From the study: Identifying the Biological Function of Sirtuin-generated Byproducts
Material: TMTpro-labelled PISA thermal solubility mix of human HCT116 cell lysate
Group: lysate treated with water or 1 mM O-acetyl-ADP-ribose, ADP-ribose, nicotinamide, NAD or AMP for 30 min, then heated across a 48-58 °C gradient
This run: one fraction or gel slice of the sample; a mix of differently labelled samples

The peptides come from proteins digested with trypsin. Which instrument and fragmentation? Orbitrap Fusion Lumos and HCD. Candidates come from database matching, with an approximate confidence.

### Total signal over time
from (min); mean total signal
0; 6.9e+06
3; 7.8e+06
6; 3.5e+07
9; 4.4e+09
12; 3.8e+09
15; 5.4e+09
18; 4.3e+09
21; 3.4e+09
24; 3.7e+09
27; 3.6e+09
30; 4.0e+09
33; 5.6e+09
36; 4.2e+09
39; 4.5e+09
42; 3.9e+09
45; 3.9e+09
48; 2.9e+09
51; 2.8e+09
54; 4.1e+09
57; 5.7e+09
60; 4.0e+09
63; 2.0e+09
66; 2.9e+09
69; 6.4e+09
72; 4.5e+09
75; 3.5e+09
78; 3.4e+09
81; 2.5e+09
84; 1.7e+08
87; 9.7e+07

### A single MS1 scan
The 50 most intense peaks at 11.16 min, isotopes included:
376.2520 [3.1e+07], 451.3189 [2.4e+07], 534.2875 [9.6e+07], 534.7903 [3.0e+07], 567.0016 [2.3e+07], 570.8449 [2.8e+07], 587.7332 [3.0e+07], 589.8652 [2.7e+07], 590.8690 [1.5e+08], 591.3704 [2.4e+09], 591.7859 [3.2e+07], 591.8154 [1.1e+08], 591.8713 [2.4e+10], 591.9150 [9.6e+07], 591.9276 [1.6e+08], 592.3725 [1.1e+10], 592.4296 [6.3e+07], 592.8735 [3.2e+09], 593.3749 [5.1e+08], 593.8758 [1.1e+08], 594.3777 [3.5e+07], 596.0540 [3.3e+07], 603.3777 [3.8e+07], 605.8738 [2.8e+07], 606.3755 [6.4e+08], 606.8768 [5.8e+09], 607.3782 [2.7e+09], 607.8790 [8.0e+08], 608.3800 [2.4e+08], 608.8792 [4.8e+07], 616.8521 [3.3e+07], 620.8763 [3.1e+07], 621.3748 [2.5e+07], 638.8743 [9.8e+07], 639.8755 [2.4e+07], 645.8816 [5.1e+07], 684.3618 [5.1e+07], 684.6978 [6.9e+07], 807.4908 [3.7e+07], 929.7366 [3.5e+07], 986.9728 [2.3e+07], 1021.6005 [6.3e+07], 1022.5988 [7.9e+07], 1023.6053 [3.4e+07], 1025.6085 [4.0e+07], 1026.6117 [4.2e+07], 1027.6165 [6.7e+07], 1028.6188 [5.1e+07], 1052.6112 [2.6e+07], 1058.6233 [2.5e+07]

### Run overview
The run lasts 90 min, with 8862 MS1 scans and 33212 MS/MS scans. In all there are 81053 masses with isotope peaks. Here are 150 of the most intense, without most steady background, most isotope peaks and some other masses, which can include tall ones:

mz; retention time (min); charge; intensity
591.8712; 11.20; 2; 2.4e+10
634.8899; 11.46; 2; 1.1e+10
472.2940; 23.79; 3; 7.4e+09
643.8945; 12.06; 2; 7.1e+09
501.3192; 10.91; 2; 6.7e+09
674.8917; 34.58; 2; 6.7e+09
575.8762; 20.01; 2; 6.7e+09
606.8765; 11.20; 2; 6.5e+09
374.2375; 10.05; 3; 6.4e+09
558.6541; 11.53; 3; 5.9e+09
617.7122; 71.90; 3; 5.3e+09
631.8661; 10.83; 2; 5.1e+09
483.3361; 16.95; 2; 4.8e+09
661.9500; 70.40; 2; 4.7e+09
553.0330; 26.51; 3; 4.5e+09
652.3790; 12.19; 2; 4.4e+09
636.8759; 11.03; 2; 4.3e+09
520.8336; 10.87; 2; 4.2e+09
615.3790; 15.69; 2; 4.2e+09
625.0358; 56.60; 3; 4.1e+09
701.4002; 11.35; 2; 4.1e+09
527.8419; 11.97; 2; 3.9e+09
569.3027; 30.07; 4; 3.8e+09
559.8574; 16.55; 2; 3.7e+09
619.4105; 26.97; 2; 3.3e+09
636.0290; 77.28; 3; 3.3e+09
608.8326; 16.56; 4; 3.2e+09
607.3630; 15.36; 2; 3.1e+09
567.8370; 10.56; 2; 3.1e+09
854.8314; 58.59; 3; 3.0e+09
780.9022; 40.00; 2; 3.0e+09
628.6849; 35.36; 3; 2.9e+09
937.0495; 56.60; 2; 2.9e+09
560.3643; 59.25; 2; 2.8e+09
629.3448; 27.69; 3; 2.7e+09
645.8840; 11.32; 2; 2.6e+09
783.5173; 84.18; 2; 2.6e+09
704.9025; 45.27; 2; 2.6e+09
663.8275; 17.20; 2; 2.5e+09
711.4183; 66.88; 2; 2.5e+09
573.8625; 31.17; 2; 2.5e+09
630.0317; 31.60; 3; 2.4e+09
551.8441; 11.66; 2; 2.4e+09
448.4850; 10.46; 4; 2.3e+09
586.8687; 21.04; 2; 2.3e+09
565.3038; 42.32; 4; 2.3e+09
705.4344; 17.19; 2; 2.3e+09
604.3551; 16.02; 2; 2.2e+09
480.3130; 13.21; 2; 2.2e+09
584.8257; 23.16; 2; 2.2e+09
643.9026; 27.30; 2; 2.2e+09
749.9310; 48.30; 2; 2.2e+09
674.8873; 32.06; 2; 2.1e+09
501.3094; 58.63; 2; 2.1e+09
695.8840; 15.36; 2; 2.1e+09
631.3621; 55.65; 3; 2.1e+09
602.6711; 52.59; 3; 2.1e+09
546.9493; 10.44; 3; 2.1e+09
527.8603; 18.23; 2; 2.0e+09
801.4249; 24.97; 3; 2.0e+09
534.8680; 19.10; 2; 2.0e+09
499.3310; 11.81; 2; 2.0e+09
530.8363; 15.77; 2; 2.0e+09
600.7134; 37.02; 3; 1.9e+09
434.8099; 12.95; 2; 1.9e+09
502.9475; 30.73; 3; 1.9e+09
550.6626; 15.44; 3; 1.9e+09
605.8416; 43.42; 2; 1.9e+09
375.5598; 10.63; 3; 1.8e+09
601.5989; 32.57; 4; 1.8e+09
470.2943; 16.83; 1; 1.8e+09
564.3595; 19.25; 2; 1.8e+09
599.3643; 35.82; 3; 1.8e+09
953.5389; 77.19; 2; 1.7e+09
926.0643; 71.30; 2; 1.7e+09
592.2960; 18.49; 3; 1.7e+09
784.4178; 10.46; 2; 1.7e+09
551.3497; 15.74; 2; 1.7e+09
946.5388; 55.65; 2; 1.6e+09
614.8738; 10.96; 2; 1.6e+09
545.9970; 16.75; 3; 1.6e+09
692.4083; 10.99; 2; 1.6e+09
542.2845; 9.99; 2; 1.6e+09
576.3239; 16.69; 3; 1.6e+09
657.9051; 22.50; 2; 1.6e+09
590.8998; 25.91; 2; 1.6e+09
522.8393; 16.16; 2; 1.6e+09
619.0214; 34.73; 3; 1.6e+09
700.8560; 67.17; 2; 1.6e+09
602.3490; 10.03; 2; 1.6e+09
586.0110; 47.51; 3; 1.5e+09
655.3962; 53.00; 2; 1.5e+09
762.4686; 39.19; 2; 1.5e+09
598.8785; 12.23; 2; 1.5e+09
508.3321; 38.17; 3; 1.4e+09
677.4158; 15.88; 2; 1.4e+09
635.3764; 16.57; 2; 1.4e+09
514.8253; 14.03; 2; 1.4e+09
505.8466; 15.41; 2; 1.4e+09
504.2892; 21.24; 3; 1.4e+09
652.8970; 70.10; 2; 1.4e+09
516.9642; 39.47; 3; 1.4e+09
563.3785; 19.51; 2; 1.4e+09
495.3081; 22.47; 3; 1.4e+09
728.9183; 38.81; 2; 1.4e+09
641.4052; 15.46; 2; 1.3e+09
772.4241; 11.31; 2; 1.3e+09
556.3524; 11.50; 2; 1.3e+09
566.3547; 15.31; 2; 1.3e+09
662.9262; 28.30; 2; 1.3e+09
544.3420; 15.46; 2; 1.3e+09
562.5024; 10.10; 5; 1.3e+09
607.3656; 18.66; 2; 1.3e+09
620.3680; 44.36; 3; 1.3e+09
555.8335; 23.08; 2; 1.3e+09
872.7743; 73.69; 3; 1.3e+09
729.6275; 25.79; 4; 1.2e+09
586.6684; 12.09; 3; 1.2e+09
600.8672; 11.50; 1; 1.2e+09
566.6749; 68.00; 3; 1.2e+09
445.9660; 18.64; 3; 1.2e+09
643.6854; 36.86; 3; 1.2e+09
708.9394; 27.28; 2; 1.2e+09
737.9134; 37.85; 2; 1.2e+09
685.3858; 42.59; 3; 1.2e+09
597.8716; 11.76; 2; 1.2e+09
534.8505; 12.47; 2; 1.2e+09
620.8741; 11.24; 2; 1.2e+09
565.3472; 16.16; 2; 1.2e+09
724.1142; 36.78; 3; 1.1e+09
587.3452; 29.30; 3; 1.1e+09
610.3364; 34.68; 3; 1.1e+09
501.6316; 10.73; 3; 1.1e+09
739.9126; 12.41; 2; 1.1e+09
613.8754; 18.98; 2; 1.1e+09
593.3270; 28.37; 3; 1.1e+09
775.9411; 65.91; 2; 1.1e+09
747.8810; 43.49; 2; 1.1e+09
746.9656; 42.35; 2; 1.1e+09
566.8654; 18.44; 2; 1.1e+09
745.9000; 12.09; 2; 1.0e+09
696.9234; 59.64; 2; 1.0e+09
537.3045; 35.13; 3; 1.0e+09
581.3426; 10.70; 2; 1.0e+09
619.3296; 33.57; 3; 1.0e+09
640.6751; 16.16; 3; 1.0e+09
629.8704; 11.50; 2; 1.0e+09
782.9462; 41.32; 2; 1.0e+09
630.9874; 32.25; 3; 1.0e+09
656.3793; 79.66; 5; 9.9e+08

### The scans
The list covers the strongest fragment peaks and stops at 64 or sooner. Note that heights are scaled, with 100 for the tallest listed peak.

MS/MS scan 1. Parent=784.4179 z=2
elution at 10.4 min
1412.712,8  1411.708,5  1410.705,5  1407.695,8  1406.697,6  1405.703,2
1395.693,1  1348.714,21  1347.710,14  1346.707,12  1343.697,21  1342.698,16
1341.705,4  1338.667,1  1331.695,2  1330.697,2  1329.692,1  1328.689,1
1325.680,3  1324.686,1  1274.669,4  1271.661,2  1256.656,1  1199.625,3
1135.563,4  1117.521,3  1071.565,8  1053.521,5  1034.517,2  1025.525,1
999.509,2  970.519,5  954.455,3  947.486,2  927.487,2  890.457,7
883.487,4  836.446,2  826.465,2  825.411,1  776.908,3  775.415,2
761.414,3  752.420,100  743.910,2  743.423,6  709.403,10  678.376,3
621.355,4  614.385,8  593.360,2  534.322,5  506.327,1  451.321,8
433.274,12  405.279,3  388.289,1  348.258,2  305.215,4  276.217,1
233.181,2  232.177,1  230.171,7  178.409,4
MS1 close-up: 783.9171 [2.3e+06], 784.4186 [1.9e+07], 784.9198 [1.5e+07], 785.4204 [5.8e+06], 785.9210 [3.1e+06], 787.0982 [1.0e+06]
Fragment assignments: 451.321: y1, 614.385: y2, 743.423: y3, 890.457: y4, 947.486: y5, 1034.517: y6, 1135.563: y7, 433.274: b1, 534.322: b2, 621.355: b3, 678.376: b4, 825.411: b5, 954.455: b6, 1117.521: b7, 826.465: y4-CH4SO, 883.487: y5-CH4SO, 970.519: y6-CH4SO, 1071.565: y7-CH4SO, 761.414: b5-CH4SO, 1053.521: b7-CH4SO, 405.279: a1, 506.327: a2, 593.360: a3, 752.420: precursor-CH4SO 2+, 775.415: precursor-H2O 2+, 305.215: tag ion
Rank 1: (+304.21)-QTSGM(+15.99)EYK(+304.21)
ID confidence: 0.99
Other contenders: nothing close
Source protein: Calnexin (CANX, P27824)

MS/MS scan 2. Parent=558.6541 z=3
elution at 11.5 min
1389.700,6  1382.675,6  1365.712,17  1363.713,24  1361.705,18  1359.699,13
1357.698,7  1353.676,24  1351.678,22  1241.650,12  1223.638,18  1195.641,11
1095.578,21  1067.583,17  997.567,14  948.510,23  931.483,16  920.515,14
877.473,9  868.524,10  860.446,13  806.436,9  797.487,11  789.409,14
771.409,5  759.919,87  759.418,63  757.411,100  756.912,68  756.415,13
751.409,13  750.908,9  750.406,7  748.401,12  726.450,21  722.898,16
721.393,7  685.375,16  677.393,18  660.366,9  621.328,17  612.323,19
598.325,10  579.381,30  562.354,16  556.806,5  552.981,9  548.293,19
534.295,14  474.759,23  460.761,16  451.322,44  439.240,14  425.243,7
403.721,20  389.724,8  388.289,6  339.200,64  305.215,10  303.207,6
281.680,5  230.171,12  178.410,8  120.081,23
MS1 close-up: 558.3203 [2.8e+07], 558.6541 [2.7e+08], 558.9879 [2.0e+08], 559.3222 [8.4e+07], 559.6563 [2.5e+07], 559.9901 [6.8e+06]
Fragment assignments: 451.322: y1, 579.381: y2, 726.450: y3, 797.487: y4, 868.524: y5, 997.567: y6, 556.806: y7 2+, 677.393: b3, 339.200: b3 2+, 806.436: b4, 403.721: b4 2+, 877.473: b5, 439.240: b5 2+, 948.510: b6, 474.759: b6 2+, 1095.578: b7, 548.293: b7 2+, 1223.638: b8, 612.323: b8 2+, 1195.641: y8-H2O, 598.325: y8-H2O 2+, 660.366: b3-NH3, 789.409: b4-NH3, 860.446: b5-NH3, 931.483: b6-NH3, 920.515: a6, 1067.583: a7, 552.981: precursor-NH3 3+, 120.081: imm F, 305.215: tag ion
Rank 1: (+304.21)-RTDEAAFQK(+304.21)
ID confidence: 0.99
Other contenders: nothing close
Source protein: Protein S100-A4 (S100A4, P26447)

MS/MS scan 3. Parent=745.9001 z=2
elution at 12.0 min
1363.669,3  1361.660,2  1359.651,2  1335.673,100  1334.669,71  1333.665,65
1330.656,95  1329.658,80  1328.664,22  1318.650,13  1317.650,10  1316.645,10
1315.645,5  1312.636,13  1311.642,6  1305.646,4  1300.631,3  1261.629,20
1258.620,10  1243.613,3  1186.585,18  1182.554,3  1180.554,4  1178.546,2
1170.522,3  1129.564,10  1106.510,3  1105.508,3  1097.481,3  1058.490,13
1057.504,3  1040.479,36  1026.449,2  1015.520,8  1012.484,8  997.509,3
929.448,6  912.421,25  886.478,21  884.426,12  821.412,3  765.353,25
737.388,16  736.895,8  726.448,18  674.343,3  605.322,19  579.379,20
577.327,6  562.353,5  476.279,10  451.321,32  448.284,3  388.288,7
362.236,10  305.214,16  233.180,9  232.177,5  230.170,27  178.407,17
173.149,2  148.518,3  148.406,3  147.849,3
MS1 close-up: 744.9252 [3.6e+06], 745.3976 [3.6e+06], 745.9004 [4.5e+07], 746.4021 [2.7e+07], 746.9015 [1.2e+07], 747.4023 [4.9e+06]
Fragment assignments: 451.321: y1, 579.379: y2, 726.448: y3, 886.478: y4, 1015.520: y5, 1129.564: y6, 362.236: b1, 476.279: b2, 605.322: b3, 765.353: b4, 912.421: b5, 1040.479: b6, 562.353: y2-NH3, 997.509: y5-H2O, 448.284: a2, 577.327: a3, 884.426: a5, 1012.484: a6, 736.895: precursor-H2O 2+, 737.388: precursor-NH3 2+, 305.214: tag ion
Rank 1: (+304.21)-GNEC(+57.02)FQK(+304.21)
ID confidence: 0.99
Other contenders: nothing close
Source protein: Stress-induced-phosphoprotein 1 (STIP1, P31948)

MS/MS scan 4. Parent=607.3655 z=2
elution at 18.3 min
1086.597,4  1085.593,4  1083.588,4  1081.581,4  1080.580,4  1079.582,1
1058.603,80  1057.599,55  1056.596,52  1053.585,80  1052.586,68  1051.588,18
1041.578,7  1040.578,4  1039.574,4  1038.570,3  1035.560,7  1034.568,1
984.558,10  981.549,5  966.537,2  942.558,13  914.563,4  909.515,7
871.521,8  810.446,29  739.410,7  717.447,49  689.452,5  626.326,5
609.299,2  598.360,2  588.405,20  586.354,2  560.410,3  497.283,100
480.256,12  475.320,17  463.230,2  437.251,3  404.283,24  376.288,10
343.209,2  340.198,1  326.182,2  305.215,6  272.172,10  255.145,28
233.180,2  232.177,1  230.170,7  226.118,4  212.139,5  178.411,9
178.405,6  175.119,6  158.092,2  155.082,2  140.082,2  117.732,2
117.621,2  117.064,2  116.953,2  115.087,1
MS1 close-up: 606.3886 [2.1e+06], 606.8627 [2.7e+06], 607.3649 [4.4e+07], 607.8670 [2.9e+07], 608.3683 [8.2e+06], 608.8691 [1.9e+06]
Fragment assignments: 175.119: y1, 272.172: y2, 343.209: y3, 497.283: y5, 626.326: y6, 739.410: y7, 810.446: y8, 404.283: b1, 475.320: b2, 588.405: b3, 717.447: b4, 871.521: b6, 942.558: b7, 158.092: y1-NH3, 255.145: y2-NH3, 326.182: y3-NH3, 480.256: y5-NH3, 609.299: y6-NH3, 376.288: a1, 560.410: a3, 689.452: a4, 914.563: a7, 598.360: precursor-H2O 2+, 155.082: internal PG, 226.118: internal PGA, 305.215: tag ion
Rank 1: (+304.21)-VAIEPGAPR
ID confidence: 0.99
Other contenders: nothing close
Source protein: Sorbitol dehydrogenase (SORD, Q00796)

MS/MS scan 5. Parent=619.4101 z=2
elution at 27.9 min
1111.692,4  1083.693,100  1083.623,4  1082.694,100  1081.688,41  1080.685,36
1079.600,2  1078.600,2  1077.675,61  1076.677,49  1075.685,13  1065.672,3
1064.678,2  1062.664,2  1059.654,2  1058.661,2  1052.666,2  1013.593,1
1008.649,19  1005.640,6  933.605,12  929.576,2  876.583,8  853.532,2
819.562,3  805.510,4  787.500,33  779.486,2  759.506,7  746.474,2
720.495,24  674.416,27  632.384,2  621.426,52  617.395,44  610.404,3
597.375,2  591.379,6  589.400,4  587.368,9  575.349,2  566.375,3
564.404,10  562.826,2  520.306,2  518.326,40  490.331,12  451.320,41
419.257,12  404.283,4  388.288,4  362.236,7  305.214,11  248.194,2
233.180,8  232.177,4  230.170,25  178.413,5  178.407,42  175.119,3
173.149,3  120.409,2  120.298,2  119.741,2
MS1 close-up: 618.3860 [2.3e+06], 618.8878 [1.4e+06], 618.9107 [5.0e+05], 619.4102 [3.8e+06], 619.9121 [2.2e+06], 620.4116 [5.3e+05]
Fragment assignments: 451.320: y1, 564.404: y2, 621.426: y3, 720.495: y4, 819.562: y5, 876.583: y6, 362.236: b1, 419.257: b2, 518.326: b3, 617.395: b4, 674.416: b5, 787.500: b6, 490.331: a3, 589.400: a4, 759.506: a6, 610.404: precursor-H2O 2+, 305.214: tag ion
Rank 1: (+304.21)-GGVVGIK(+304.21)
ID confidence: 0.99
Other contenders: nothing close
Source protein: Fructose-bisphosphate aldolase A (ALDOA, P04075)

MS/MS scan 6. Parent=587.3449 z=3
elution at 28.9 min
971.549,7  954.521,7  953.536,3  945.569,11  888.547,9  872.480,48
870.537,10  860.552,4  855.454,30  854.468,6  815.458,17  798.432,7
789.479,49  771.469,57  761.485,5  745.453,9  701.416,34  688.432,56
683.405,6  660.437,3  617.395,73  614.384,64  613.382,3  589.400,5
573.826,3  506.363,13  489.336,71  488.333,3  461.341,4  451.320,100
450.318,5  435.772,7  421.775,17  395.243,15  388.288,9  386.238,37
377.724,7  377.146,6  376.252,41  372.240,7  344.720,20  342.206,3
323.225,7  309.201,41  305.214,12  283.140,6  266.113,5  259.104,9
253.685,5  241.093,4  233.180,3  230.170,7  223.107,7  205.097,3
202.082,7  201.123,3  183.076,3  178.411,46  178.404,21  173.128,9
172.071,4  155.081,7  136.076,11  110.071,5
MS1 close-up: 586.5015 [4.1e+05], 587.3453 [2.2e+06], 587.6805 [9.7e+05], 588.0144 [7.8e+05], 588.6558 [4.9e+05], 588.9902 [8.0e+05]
Fragment assignments: 451.320: y1, 614.384: y2, 701.416: y3, 815.458: y4, 872.480: y5, 971.549: y6, 376.252: b1, 489.336: b2, 617.395: b3, 688.432: b4, 789.479: b5, 888.547: b6, 945.569: b7, 683.405: y3-H2O, 342.206: y3-H2O 2+, 798.432: y4-NH3, 854.468: y5-H2O, 855.454: y5-NH3, 953.536: y6-H2O, 954.521: y6-NH3, 771.469: b5-H2O, 870.537: b6-H2O, 461.341: a2, 589.400: a3, 660.437: a4, 761.485: a5, 860.552: a6, 172.071: internal GN, 173.128: internal TV-CO, 201.123: internal TV, 202.082: internal NS, 241.093: internal GNS-H2O, 259.104: internal GNS, 136.076: imm Y, 305.214: tag ion
Rank 1: (+304.21)-ALQATVGNSYK(+304.21)
ID confidence: 0.99
Other contenders: nothing close
Source protein: Lysosome-associated membrane glycoprotein 1 (LAMP1, P11279)

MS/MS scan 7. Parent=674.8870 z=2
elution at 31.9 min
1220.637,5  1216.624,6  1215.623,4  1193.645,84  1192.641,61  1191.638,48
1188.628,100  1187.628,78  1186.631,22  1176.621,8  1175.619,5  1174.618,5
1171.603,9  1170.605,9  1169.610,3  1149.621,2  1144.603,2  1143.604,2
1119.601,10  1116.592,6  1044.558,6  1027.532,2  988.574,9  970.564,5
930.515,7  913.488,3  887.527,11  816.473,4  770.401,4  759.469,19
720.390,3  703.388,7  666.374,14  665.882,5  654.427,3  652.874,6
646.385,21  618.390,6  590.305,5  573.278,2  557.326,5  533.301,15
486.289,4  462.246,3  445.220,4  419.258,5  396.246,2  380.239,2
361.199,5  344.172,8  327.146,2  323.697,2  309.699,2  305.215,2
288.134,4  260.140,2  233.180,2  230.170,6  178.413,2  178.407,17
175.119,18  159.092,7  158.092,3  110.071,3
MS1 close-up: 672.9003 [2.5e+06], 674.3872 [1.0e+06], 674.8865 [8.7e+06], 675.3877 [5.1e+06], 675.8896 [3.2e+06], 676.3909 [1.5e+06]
Fragment assignments: 175.119: y1, 361.199: y2, 462.246: y3, 590.305: y4, 703.388: y5, 816.473: y6, 930.515: y7, 419.258: b1, 533.301: b2, 646.385: b3, 759.469: b4, 887.527: b5, 988.574: b6, 158.092: y1-NH3, 344.172: y2-NH3, 445.220: y3-NH3, 573.278: y4-NH3, 913.488: y7-NH3, 970.564: b6-H2O, 618.390: a3, 665.882: precursor-H2O 2+, 666.374: precursor-NH3 2+, 159.092: imm W, 305.215: tag ion
Rank 1: (+304.21)-NNIIQTWR
ID confidence: 0.99
Other contenders: nothing close
Source protein: Glycine--tRNA ligase (GARS1, P41250)

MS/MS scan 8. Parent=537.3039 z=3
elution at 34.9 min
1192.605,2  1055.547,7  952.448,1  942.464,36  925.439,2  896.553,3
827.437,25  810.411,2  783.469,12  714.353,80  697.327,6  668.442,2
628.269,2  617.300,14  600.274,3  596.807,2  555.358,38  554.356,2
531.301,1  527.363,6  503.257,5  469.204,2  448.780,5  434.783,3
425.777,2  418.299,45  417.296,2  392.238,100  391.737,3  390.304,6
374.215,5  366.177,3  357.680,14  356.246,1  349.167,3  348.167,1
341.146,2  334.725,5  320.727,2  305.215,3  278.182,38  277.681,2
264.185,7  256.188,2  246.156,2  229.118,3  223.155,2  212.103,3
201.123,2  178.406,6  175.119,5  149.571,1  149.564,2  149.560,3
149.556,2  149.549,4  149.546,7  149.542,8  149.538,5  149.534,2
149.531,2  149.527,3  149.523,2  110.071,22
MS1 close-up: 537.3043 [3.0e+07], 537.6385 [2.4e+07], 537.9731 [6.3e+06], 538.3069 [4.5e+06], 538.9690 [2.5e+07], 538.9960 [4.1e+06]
Fragment assignments: 175.119: y1, 246.156: y2, 374.215: y3, 503.257: y4, 617.300: y5, 714.353: y6, 357.680: y6 2+, 827.437: y7, 942.464: y8, 1055.547: y9, 1192.605: y10, 596.807: y10 2+, 418.299: b1, 555.358: b2, 278.182: b2 2+, 668.442: b3, 334.725: b3 2+, 783.469: b4, 392.238: b4 2+, 896.553: b5, 448.780: b5 2+, 600.274: y5-NH3, 697.327: y6-NH3, 349.167: y6-NH3 2+, 810.411: y7-NH3, 925.439: y8-NH3, 390.304: a1, 527.363: a2, 531.301: precursor-H2O 3+, 201.123: internal ID-CO, 212.103: internal PN, 229.118: internal ID, 341.146: internal PNE, 366.177: internal HID, 469.204: internal PNEQ, 110.071: imm H, 305.215: tag ion
Rank 1: (+304.21)-IHIDLPNEQAR
ID confidence: 0.99
Other contenders: nothing close
Source protein: 26S proteasome regulatory subunit 10B (PSMC6, P62333)

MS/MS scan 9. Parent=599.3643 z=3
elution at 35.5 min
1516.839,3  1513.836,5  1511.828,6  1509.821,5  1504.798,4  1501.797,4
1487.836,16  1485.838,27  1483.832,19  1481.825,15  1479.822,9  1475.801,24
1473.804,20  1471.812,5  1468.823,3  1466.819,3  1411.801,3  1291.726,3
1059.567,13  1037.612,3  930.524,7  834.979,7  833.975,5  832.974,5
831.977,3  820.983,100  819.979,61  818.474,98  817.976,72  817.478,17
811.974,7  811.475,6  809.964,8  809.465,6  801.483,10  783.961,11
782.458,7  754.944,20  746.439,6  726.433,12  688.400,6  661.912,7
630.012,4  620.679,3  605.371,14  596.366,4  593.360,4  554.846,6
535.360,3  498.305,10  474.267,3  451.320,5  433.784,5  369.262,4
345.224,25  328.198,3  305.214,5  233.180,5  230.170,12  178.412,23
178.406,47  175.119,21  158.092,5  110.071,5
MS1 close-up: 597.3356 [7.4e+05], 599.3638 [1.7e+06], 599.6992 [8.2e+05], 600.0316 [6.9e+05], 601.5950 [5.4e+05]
Fragment assignments: 175.119: y1, 345.224: y3, 474.267: y4, 688.400: y6, 801.483: y7, 930.524: y8, 1059.567: y9, 369.262: b1 2+, 433.784: b2 2+, 498.305: b3 2+, 554.846: b4 2+, 605.371: b5 2+, 661.912: b6 2+, 726.433: b7 2+, 754.944: b8 2+, 158.092: y1-NH3, 328.198: y3-NH3, 596.366: b5-H2O 2+, 593.360: precursor-H2O 3+, 305.214: tag ion
Rank 1: (+304.21)-K(+304.21)EELTLEGIR
ID confidence: 0.99
Other contenders: nothing close
Source protein: Eukaryotic initiation factor 4A-I (EIF4A1, P60842)

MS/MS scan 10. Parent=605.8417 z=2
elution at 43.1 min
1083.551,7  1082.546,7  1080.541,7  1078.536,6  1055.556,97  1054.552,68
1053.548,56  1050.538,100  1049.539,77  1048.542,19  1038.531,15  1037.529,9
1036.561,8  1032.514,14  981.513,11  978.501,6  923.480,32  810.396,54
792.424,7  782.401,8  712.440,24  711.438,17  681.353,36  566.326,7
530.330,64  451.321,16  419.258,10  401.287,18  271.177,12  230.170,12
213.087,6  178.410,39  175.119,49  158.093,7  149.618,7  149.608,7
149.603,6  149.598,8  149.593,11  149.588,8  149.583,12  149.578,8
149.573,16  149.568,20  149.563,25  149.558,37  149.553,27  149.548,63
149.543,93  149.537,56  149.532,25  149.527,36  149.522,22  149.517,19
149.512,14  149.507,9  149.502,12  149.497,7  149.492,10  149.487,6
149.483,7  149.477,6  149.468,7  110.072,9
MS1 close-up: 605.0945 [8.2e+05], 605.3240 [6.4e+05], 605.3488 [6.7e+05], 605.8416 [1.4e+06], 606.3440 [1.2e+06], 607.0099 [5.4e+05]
Fragment assignments: 175.119: y1, 401.287: y3, 530.330: y4, 792.424: y6, 419.258: b1, 566.326: b2, 681.353: b3, 810.396: b4, 923.480: b5, 1036.561: b6, 158.093: y1-NH3, 271.177: y2-NH3, 782.401: a4
Rank 1: (+304.21)-NFDEILR
ID confidence: 0.99
Other contenders: nothing close
Source protein: Peroxiredoxin-6 (PRDX6, P30041)

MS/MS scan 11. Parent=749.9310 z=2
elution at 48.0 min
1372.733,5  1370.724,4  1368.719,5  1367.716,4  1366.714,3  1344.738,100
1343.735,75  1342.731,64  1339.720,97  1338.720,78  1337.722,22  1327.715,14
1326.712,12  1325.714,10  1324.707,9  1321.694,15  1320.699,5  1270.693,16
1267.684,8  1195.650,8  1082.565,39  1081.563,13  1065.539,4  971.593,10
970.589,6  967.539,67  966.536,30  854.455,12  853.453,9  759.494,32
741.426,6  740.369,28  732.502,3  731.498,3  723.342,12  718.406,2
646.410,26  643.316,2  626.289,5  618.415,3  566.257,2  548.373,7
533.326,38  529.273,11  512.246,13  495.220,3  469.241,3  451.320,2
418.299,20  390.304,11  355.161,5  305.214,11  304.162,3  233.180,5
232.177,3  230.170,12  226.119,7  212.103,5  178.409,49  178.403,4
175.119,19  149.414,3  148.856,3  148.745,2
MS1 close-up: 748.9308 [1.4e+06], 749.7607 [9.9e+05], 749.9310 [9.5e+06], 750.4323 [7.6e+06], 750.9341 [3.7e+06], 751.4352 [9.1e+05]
Fragment assignments: 175.119: y1, 304.162: y2, 529.273: y4, 643.316: y5, 740.369: y6, 853.453: y7, 966.536: y8, 1081.563: y9, 418.299: b1, 533.326: b2, 646.410: b3, 759.494: b4, 970.589: b6, 512.246: y4-NH3, 626.289: y5-NH3, 723.342: y6-NH3, 390.304: a1, 618.415: a3, 731.498: a4, 355.161: internal PQE, 566.257: internal PNPQE, 305.214: tag ion
Rank 1: (+304.21)-IDIIPNPQER
ID confidence: 0.99
Other contenders: nothing close
Source protein: Heat shock protein HSP 90-beta (HSP90AB1, P08238) (or a close relative)

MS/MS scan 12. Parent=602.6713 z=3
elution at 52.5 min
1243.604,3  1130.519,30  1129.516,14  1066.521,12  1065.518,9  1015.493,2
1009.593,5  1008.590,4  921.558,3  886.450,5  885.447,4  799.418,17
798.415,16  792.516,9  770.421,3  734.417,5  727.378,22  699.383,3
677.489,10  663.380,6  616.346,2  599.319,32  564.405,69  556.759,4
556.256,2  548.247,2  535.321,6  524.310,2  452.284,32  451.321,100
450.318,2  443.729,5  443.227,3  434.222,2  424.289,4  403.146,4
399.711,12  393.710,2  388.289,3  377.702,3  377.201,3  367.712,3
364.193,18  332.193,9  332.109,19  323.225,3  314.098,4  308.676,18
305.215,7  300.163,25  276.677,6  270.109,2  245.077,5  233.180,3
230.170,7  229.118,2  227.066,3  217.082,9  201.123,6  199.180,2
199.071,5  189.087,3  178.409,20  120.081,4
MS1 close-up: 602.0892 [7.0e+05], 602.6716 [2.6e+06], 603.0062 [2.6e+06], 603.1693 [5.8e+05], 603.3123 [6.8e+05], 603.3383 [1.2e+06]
Fragment assignments: 451.321: y1, 564.405: y2, 677.489: y3, 792.516: y4, 921.558: y5, 1008.590: y6, 452.284: b1, 599.319: b2, 727.378: b3, 798.415: b4, 885.447: b5, 1129.516: b7, 535.321: b2-CH4SO, 663.380: b3-CH4SO, 734.417: b4-CH4SO, 1065.518: b7-CH4SO, 424.289: a1, 699.383: a3, 770.421: a4, 189.087: internal SE-CO, 199.071: internal SE-H2O, 201.123: internal DL-CO, 217.082: internal SE, 227.066: internal ED-H2O, 229.118: internal DL, 245.077: internal ED, 314.098: internal SED-H2O, 332.109: internal SED, 403.146: internal ASED, 120.081: imm F, 305.215: tag ion
Rank 1: (+304.21)-FM(+15.99)QASEDLLK(+304.21)
ID confidence: 0.99
Other contenders: nothing close
Source protein: a variant or close relative of Nucleoside diphosphate kinase B (NME2, P22392)

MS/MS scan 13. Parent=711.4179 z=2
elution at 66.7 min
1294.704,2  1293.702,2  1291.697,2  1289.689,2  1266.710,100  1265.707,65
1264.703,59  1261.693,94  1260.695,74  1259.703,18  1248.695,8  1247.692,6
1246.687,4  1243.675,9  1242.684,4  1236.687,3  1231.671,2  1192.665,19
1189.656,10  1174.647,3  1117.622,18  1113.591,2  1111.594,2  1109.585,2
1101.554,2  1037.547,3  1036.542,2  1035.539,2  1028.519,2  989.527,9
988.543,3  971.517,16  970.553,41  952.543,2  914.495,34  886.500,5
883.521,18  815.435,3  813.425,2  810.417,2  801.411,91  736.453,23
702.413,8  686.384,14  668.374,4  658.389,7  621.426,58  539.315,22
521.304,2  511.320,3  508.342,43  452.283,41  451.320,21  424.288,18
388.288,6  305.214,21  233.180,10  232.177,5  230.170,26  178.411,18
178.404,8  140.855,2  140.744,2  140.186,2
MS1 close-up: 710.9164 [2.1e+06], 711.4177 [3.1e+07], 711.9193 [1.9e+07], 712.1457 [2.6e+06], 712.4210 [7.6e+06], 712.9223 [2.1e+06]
Fragment assignments: 451.320: y1, 508.342: y2, 621.426: y3, 736.453: y4, 883.521: y5, 970.553: y6, 452.283: b1, 539.315: b2, 686.384: b3, 801.411: b4, 914.495: b5, 971.517: b6, 952.543: y6-H2O, 521.304: b2-H2O, 668.374: b3-H2O, 424.288: a1, 511.320: a2, 658.389: a3, 886.500: a5, 702.413: precursor-H2O 2+, 305.214: tag ion
Rank 1: (+304.21)-FSFDLGK(+304.21)
ID confidence: 0.99
Other contenders: nothing close
Source protein: Peptidyl-prolyl cis-trans isomerase FKBP4 (FKBP4, Q02790)

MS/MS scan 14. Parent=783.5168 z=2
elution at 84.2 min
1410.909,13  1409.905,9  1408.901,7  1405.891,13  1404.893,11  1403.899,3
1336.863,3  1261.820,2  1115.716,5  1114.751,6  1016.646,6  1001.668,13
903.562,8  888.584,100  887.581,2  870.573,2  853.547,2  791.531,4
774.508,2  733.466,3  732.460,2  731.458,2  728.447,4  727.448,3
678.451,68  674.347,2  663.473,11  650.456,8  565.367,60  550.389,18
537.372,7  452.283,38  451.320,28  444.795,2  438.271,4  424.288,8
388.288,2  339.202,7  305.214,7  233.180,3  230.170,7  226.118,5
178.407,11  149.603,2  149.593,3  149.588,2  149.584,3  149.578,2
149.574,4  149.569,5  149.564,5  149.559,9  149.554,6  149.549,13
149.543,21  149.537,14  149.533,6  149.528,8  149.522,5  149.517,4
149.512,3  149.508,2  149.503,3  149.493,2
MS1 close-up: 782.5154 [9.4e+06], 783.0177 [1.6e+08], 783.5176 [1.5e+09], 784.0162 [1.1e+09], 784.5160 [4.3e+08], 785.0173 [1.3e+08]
Fragment assignments: 451.320: y1, 550.389: y2, 663.473: y3, 791.531: y4, 888.584: y5, 444.795: y5 2+, 1001.668: y6, 1114.751: y7, 452.283: b1, 565.367: b2, 678.451: b3, 903.562: b5, 1016.646: b6, 1115.716: b7, 424.288: a1, 537.372: a2, 650.456: a3, 774.508: precursor-H2O 2+, 226.118: internal PQ, 339.202: internal IPQ, 438.271: internal PQIV, 305.214: tag ion
Rank 1: (+304.21)-FIIPQIVK(+304.21)
ID confidence: 0.99
Other contenders: nothing close
Source protein: L-lactate dehydrogenase B chain (LDHB, P07195)

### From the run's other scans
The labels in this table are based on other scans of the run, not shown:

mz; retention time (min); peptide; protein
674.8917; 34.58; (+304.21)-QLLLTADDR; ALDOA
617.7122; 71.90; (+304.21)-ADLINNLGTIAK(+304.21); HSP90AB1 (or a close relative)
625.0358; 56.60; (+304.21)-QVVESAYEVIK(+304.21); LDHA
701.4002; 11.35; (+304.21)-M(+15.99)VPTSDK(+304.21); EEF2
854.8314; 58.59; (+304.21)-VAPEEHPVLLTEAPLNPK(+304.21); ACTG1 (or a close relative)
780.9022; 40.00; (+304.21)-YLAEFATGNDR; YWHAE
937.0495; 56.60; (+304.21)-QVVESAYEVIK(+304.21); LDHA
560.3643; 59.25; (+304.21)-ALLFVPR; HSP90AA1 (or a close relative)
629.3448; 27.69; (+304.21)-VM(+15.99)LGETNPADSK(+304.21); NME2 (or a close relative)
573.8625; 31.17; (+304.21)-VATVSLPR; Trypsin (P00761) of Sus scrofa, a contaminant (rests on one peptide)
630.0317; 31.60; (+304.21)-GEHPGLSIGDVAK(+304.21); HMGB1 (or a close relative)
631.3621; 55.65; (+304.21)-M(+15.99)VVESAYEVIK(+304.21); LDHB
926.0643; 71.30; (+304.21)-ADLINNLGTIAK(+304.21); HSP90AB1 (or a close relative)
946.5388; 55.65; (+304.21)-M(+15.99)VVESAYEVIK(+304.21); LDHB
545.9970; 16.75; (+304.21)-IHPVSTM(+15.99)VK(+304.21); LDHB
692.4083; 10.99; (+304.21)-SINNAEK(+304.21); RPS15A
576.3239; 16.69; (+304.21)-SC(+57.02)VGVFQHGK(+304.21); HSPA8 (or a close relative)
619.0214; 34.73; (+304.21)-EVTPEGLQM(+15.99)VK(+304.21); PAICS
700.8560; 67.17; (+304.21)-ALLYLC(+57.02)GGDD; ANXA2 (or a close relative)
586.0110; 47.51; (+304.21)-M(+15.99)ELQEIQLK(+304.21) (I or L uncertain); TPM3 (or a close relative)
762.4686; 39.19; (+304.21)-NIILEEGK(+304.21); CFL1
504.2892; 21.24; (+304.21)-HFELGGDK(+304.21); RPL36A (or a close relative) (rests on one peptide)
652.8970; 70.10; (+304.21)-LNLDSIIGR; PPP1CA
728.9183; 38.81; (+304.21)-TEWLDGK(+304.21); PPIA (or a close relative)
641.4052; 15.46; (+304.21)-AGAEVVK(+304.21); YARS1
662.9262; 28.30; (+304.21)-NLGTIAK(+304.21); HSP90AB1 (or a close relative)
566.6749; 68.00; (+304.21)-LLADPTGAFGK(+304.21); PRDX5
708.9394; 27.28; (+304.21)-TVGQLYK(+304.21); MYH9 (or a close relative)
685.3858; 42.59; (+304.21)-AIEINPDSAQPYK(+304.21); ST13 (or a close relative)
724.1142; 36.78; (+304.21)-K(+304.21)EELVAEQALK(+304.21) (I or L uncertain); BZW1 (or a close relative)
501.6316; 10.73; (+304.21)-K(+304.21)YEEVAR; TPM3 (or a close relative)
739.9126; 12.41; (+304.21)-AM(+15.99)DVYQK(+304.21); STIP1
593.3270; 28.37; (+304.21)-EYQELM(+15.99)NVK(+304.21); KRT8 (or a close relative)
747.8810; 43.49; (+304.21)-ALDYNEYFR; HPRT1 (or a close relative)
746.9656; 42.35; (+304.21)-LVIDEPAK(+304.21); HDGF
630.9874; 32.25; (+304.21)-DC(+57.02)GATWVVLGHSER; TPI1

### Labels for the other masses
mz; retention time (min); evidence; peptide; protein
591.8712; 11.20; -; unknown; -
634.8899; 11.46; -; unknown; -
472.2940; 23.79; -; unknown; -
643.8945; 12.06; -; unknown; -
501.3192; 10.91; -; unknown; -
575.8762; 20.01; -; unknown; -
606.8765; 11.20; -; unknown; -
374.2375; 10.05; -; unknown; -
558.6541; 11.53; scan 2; (+304.21)-RTDEAAFQK(+304.21); S100A4
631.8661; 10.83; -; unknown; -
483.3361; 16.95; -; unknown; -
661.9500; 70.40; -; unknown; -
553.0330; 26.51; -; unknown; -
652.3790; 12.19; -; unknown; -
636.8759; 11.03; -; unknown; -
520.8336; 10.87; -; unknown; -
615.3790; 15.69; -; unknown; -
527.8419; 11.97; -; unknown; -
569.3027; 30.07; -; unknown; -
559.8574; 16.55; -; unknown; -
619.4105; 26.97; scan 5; (+304.21)-GGVVGIK(+304.21); ALDOA
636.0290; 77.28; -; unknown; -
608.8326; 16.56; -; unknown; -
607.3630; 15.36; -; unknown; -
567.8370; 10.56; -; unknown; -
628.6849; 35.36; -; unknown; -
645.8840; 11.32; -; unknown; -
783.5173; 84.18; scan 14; (+304.21)-FIIPQIVK(+304.21); LDHB
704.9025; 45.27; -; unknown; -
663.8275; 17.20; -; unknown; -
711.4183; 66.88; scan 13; (+304.21)-FSFDLGK(+304.21); FKBP4
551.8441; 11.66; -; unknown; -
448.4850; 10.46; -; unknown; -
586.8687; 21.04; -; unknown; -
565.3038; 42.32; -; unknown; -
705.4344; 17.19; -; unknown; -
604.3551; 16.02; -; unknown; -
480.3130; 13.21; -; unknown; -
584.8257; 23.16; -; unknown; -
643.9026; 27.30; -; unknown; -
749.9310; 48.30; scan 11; (+304.21)-IDIIPNPQER; HSP90AB1 (or a close relative)
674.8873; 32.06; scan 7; (+304.21)-NNIIQTWR; GARS1
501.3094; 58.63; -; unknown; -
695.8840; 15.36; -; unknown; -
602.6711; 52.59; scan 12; (+304.21)-FM(+15.99)QASEDLLK(+304.21); a variant or close relative of NME2
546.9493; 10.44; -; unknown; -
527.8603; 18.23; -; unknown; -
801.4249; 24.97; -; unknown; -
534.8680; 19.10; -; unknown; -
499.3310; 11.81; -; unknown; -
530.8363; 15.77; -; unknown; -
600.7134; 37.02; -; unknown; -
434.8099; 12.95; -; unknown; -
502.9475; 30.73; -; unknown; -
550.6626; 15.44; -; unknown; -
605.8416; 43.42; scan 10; (+304.21)-NFDEILR; PRDX6
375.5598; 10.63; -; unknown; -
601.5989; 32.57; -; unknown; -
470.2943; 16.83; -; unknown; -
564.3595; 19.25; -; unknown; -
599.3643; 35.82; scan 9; (+304.21)-K(+304.21)EELTLEGIR; EIF4A1
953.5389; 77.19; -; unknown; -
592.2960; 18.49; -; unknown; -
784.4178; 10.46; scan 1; (+304.21)-QTSGM(+15.99)EYK(+304.21); CANX
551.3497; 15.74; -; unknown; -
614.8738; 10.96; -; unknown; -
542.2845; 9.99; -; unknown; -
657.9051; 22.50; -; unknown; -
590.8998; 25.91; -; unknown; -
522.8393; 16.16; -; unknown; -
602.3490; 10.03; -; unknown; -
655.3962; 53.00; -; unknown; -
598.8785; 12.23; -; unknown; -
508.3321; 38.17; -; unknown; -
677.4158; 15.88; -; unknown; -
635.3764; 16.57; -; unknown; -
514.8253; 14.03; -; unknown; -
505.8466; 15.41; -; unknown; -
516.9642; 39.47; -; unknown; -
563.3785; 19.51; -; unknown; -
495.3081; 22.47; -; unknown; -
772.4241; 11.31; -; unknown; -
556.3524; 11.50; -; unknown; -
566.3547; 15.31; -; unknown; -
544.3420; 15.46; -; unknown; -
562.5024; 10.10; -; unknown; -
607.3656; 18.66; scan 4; (+304.21)-VAIEPGAPR; SORD
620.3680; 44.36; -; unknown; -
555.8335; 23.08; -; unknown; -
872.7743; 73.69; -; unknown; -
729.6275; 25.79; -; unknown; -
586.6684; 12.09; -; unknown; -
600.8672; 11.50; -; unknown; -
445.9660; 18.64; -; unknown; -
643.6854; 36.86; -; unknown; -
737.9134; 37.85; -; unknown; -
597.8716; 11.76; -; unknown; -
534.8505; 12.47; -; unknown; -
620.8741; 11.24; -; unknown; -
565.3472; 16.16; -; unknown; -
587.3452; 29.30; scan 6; (+304.21)-ALQATVGNSYK(+304.21); LAMP1
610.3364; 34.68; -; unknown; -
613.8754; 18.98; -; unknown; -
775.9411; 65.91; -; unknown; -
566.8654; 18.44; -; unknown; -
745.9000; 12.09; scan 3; (+304.21)-GNEC(+57.02)FQK(+304.21); STIP1
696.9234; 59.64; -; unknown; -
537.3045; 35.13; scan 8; (+304.21)-IHIDLPNEQAR; PSMC6
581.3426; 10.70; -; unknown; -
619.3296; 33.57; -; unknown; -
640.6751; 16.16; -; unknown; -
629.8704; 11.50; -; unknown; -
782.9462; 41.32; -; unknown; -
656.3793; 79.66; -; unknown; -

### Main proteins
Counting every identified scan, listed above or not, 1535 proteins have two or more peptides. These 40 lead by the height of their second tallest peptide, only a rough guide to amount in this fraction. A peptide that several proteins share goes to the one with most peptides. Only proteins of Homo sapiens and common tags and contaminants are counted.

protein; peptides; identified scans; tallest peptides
Fructose-bisphosphate aldolase A (ALDOA, P04075); 28; 48; 6.7e+09 3.3e+09 1.4e+08
Heat shock protein HSP 90-beta (HSP90AB1, P08238); 36; 88; 5.3e+09 2.2e+09 1.3e+09
Nucleoside diphosphate kinase B (NME2, P22392) (or a close relative); 15; 29; 2.7e+09 2.1e+09 1.4e+08
L-lactate dehydrogenase B chain (LDHB, P07195); 15; 36; 2.6e+09 1.6e+09 1.6e+09
Keratin, type II cytoskeletal 8 (KRT8, P05787); 16; 38; 2.1e+09 1.1e+09 2.9e+08
Isoform 2 of Tropomyosin alpha-3 chain (TPM3, P06753-2) (or a close relative); 6; 13; 1.5e+09 1.1e+09 8.0e+06
Stress-induced-phosphoprotein 1 (STIP1, P31948); 6; 6; 1.1e+09 1.0e+09 4.4e+06
Glyceraldehyde-3-phosphate dehydrogenase (GAPDH, P04406); 25; 48; 8.3e+09 9.5e+08 3.0e+08
Elongation factor 1-alpha 1 (EEF1A1, P68104) (or a close relative); 13; 32; 2.9e+09 7.1e+08 1.6e+08
Parkinson disease protein 7 (PARK7, Q99497); 5; 5; 7.7e+08 7.1e+08 5.4e+06
Heat shock 70 kDa protein 1A (HSPA1A, P0DMV8); 7; 24; 1.2e+09 6.3e+08 1.8e+08
Peptidyl-prolyl cis-trans isomerase FKBP4 (FKBP4, Q02790); 11; 12; 2.5e+09 6.3e+08 3.6e+07
Glycine--tRNA ligase (GARS1, P41250); 10; 12; 2.1e+09 6.3e+08 3.8e+08
Actin, cytoplasmic 2 (ACTG1, P63261); 26; 84; 3.0e+09 5.9e+08 2.6e+08
Microtubule-associated protein 4 (MAP4, P27816); 16; 33; 7.3e+08 5.7e+08 4.8e+08
A-kinase anchor protein 12 (AKAP12, Q02952); 21; 29; 6.4e+08 5.4e+08 5.2e+08
Antithrombin-III (SERPINC1, P41361, Bos taurus), a common contaminant; 6; 9; 6.7e+08 5.2e+08 8.3e+07
Heat shock cognate 71 kDa protein (HSPA8, P11142); 22; 30; 1.6e+09 5.0e+08 8.6e+07
Tumor protein D54 (TPD52L2, O43399); 6; 11; 7.6e+08 4.8e+08 3.5e+08
Profilin-1 (PFN1, P07737); 14; 32; 5.9e+08 4.3e+08 1.1e+08
L-lactate dehydrogenase A chain (LDHA, P00338); 14; 39; 2.9e+09 4.1e+08 3.6e+07
Myosin-9 (MYH9, P35579); 16; 25; 1.2e+09 4.0e+08 1.3e+08
Transketolase (TKT, P29401); 22; 28; 6.5e+08 3.4e+08 2.5e+08
Alpha-2-HS-glycoprotein (AHSG, P12763, Bos taurus), a common contaminant; 10; 15; 3.7e+08 3.4e+08 1.2e+08
Peroxiredoxin-1 (PRDX1, Q06830); 4; 21; 5.9e+09 3.3e+08 2.1e+07
Cytochrome c (CYCS, P99999); 4; 8; 3.5e+08 3.3e+08 1.0e+06
Peptidyl-prolyl cis-trans isomerase A (PPIA, P62937); 7; 14; 1.4e+09 3.1e+08 9.6e+06
Puromycin-sensitive aminopeptidase (NPEPPS, P55786); 13; 14; 4.1e+08 3.0e+08 1.1e+08
Eukaryotic initiation factor 4A-I (EIF4A1, P60842); 6; 10; 1.8e+09 2.9e+08 7.7e+06
Triosephosphate isomerase (TPI1, P60174); 9; 19; 1.0e+09 2.8e+08 2.0e+07
DNA damage-binding protein 1 (DDB1, Q16531); 10; 17; 4.0e+08 2.8e+08 1.2e+08
Integrin beta-1 (ITGB1, P05556); 12; 17; 3.6e+08 2.7e+08 5.9e+07
T-complex protein 1 subunit alpha (TCP1, P17987); 19; 29; 4.5e+08 2.6e+08 2.1e+08
Filamin-A (FLNA, P21333); 12; 21; 2.7e+08 2.6e+08 5.7e+07
High mobility group protein B2 (HMGB2, P26583); 3; 3; 9.6e+08 2.6e+08 1.5e+07
T-complex protein 1 subunit epsilon (CCT5, P48643); 14; 35; 3.9e+08 2.5e+08 1.2e+08
Tubulin alpha-1B chain (TUBA1B, P68363) (or a close relative); 17; 32; 3.9e+08 2.5e+08 5.1e+07
Transcription intermediary factor 1-beta (TRIM28, Q13263); 18; 31; 4.7e+08 2.5e+08 2.5e+08
Alpha-1-antiproteinase (SERPINA1, P34955, Bos taurus), a common contaminant; 12; 19; 5.7e+08 2.3e+08 2.3e+07
Albumin (ALB, P02769, Bos taurus), a common contaminant; 12; 13; 3.3e+08 2.1e+08 1.7e+08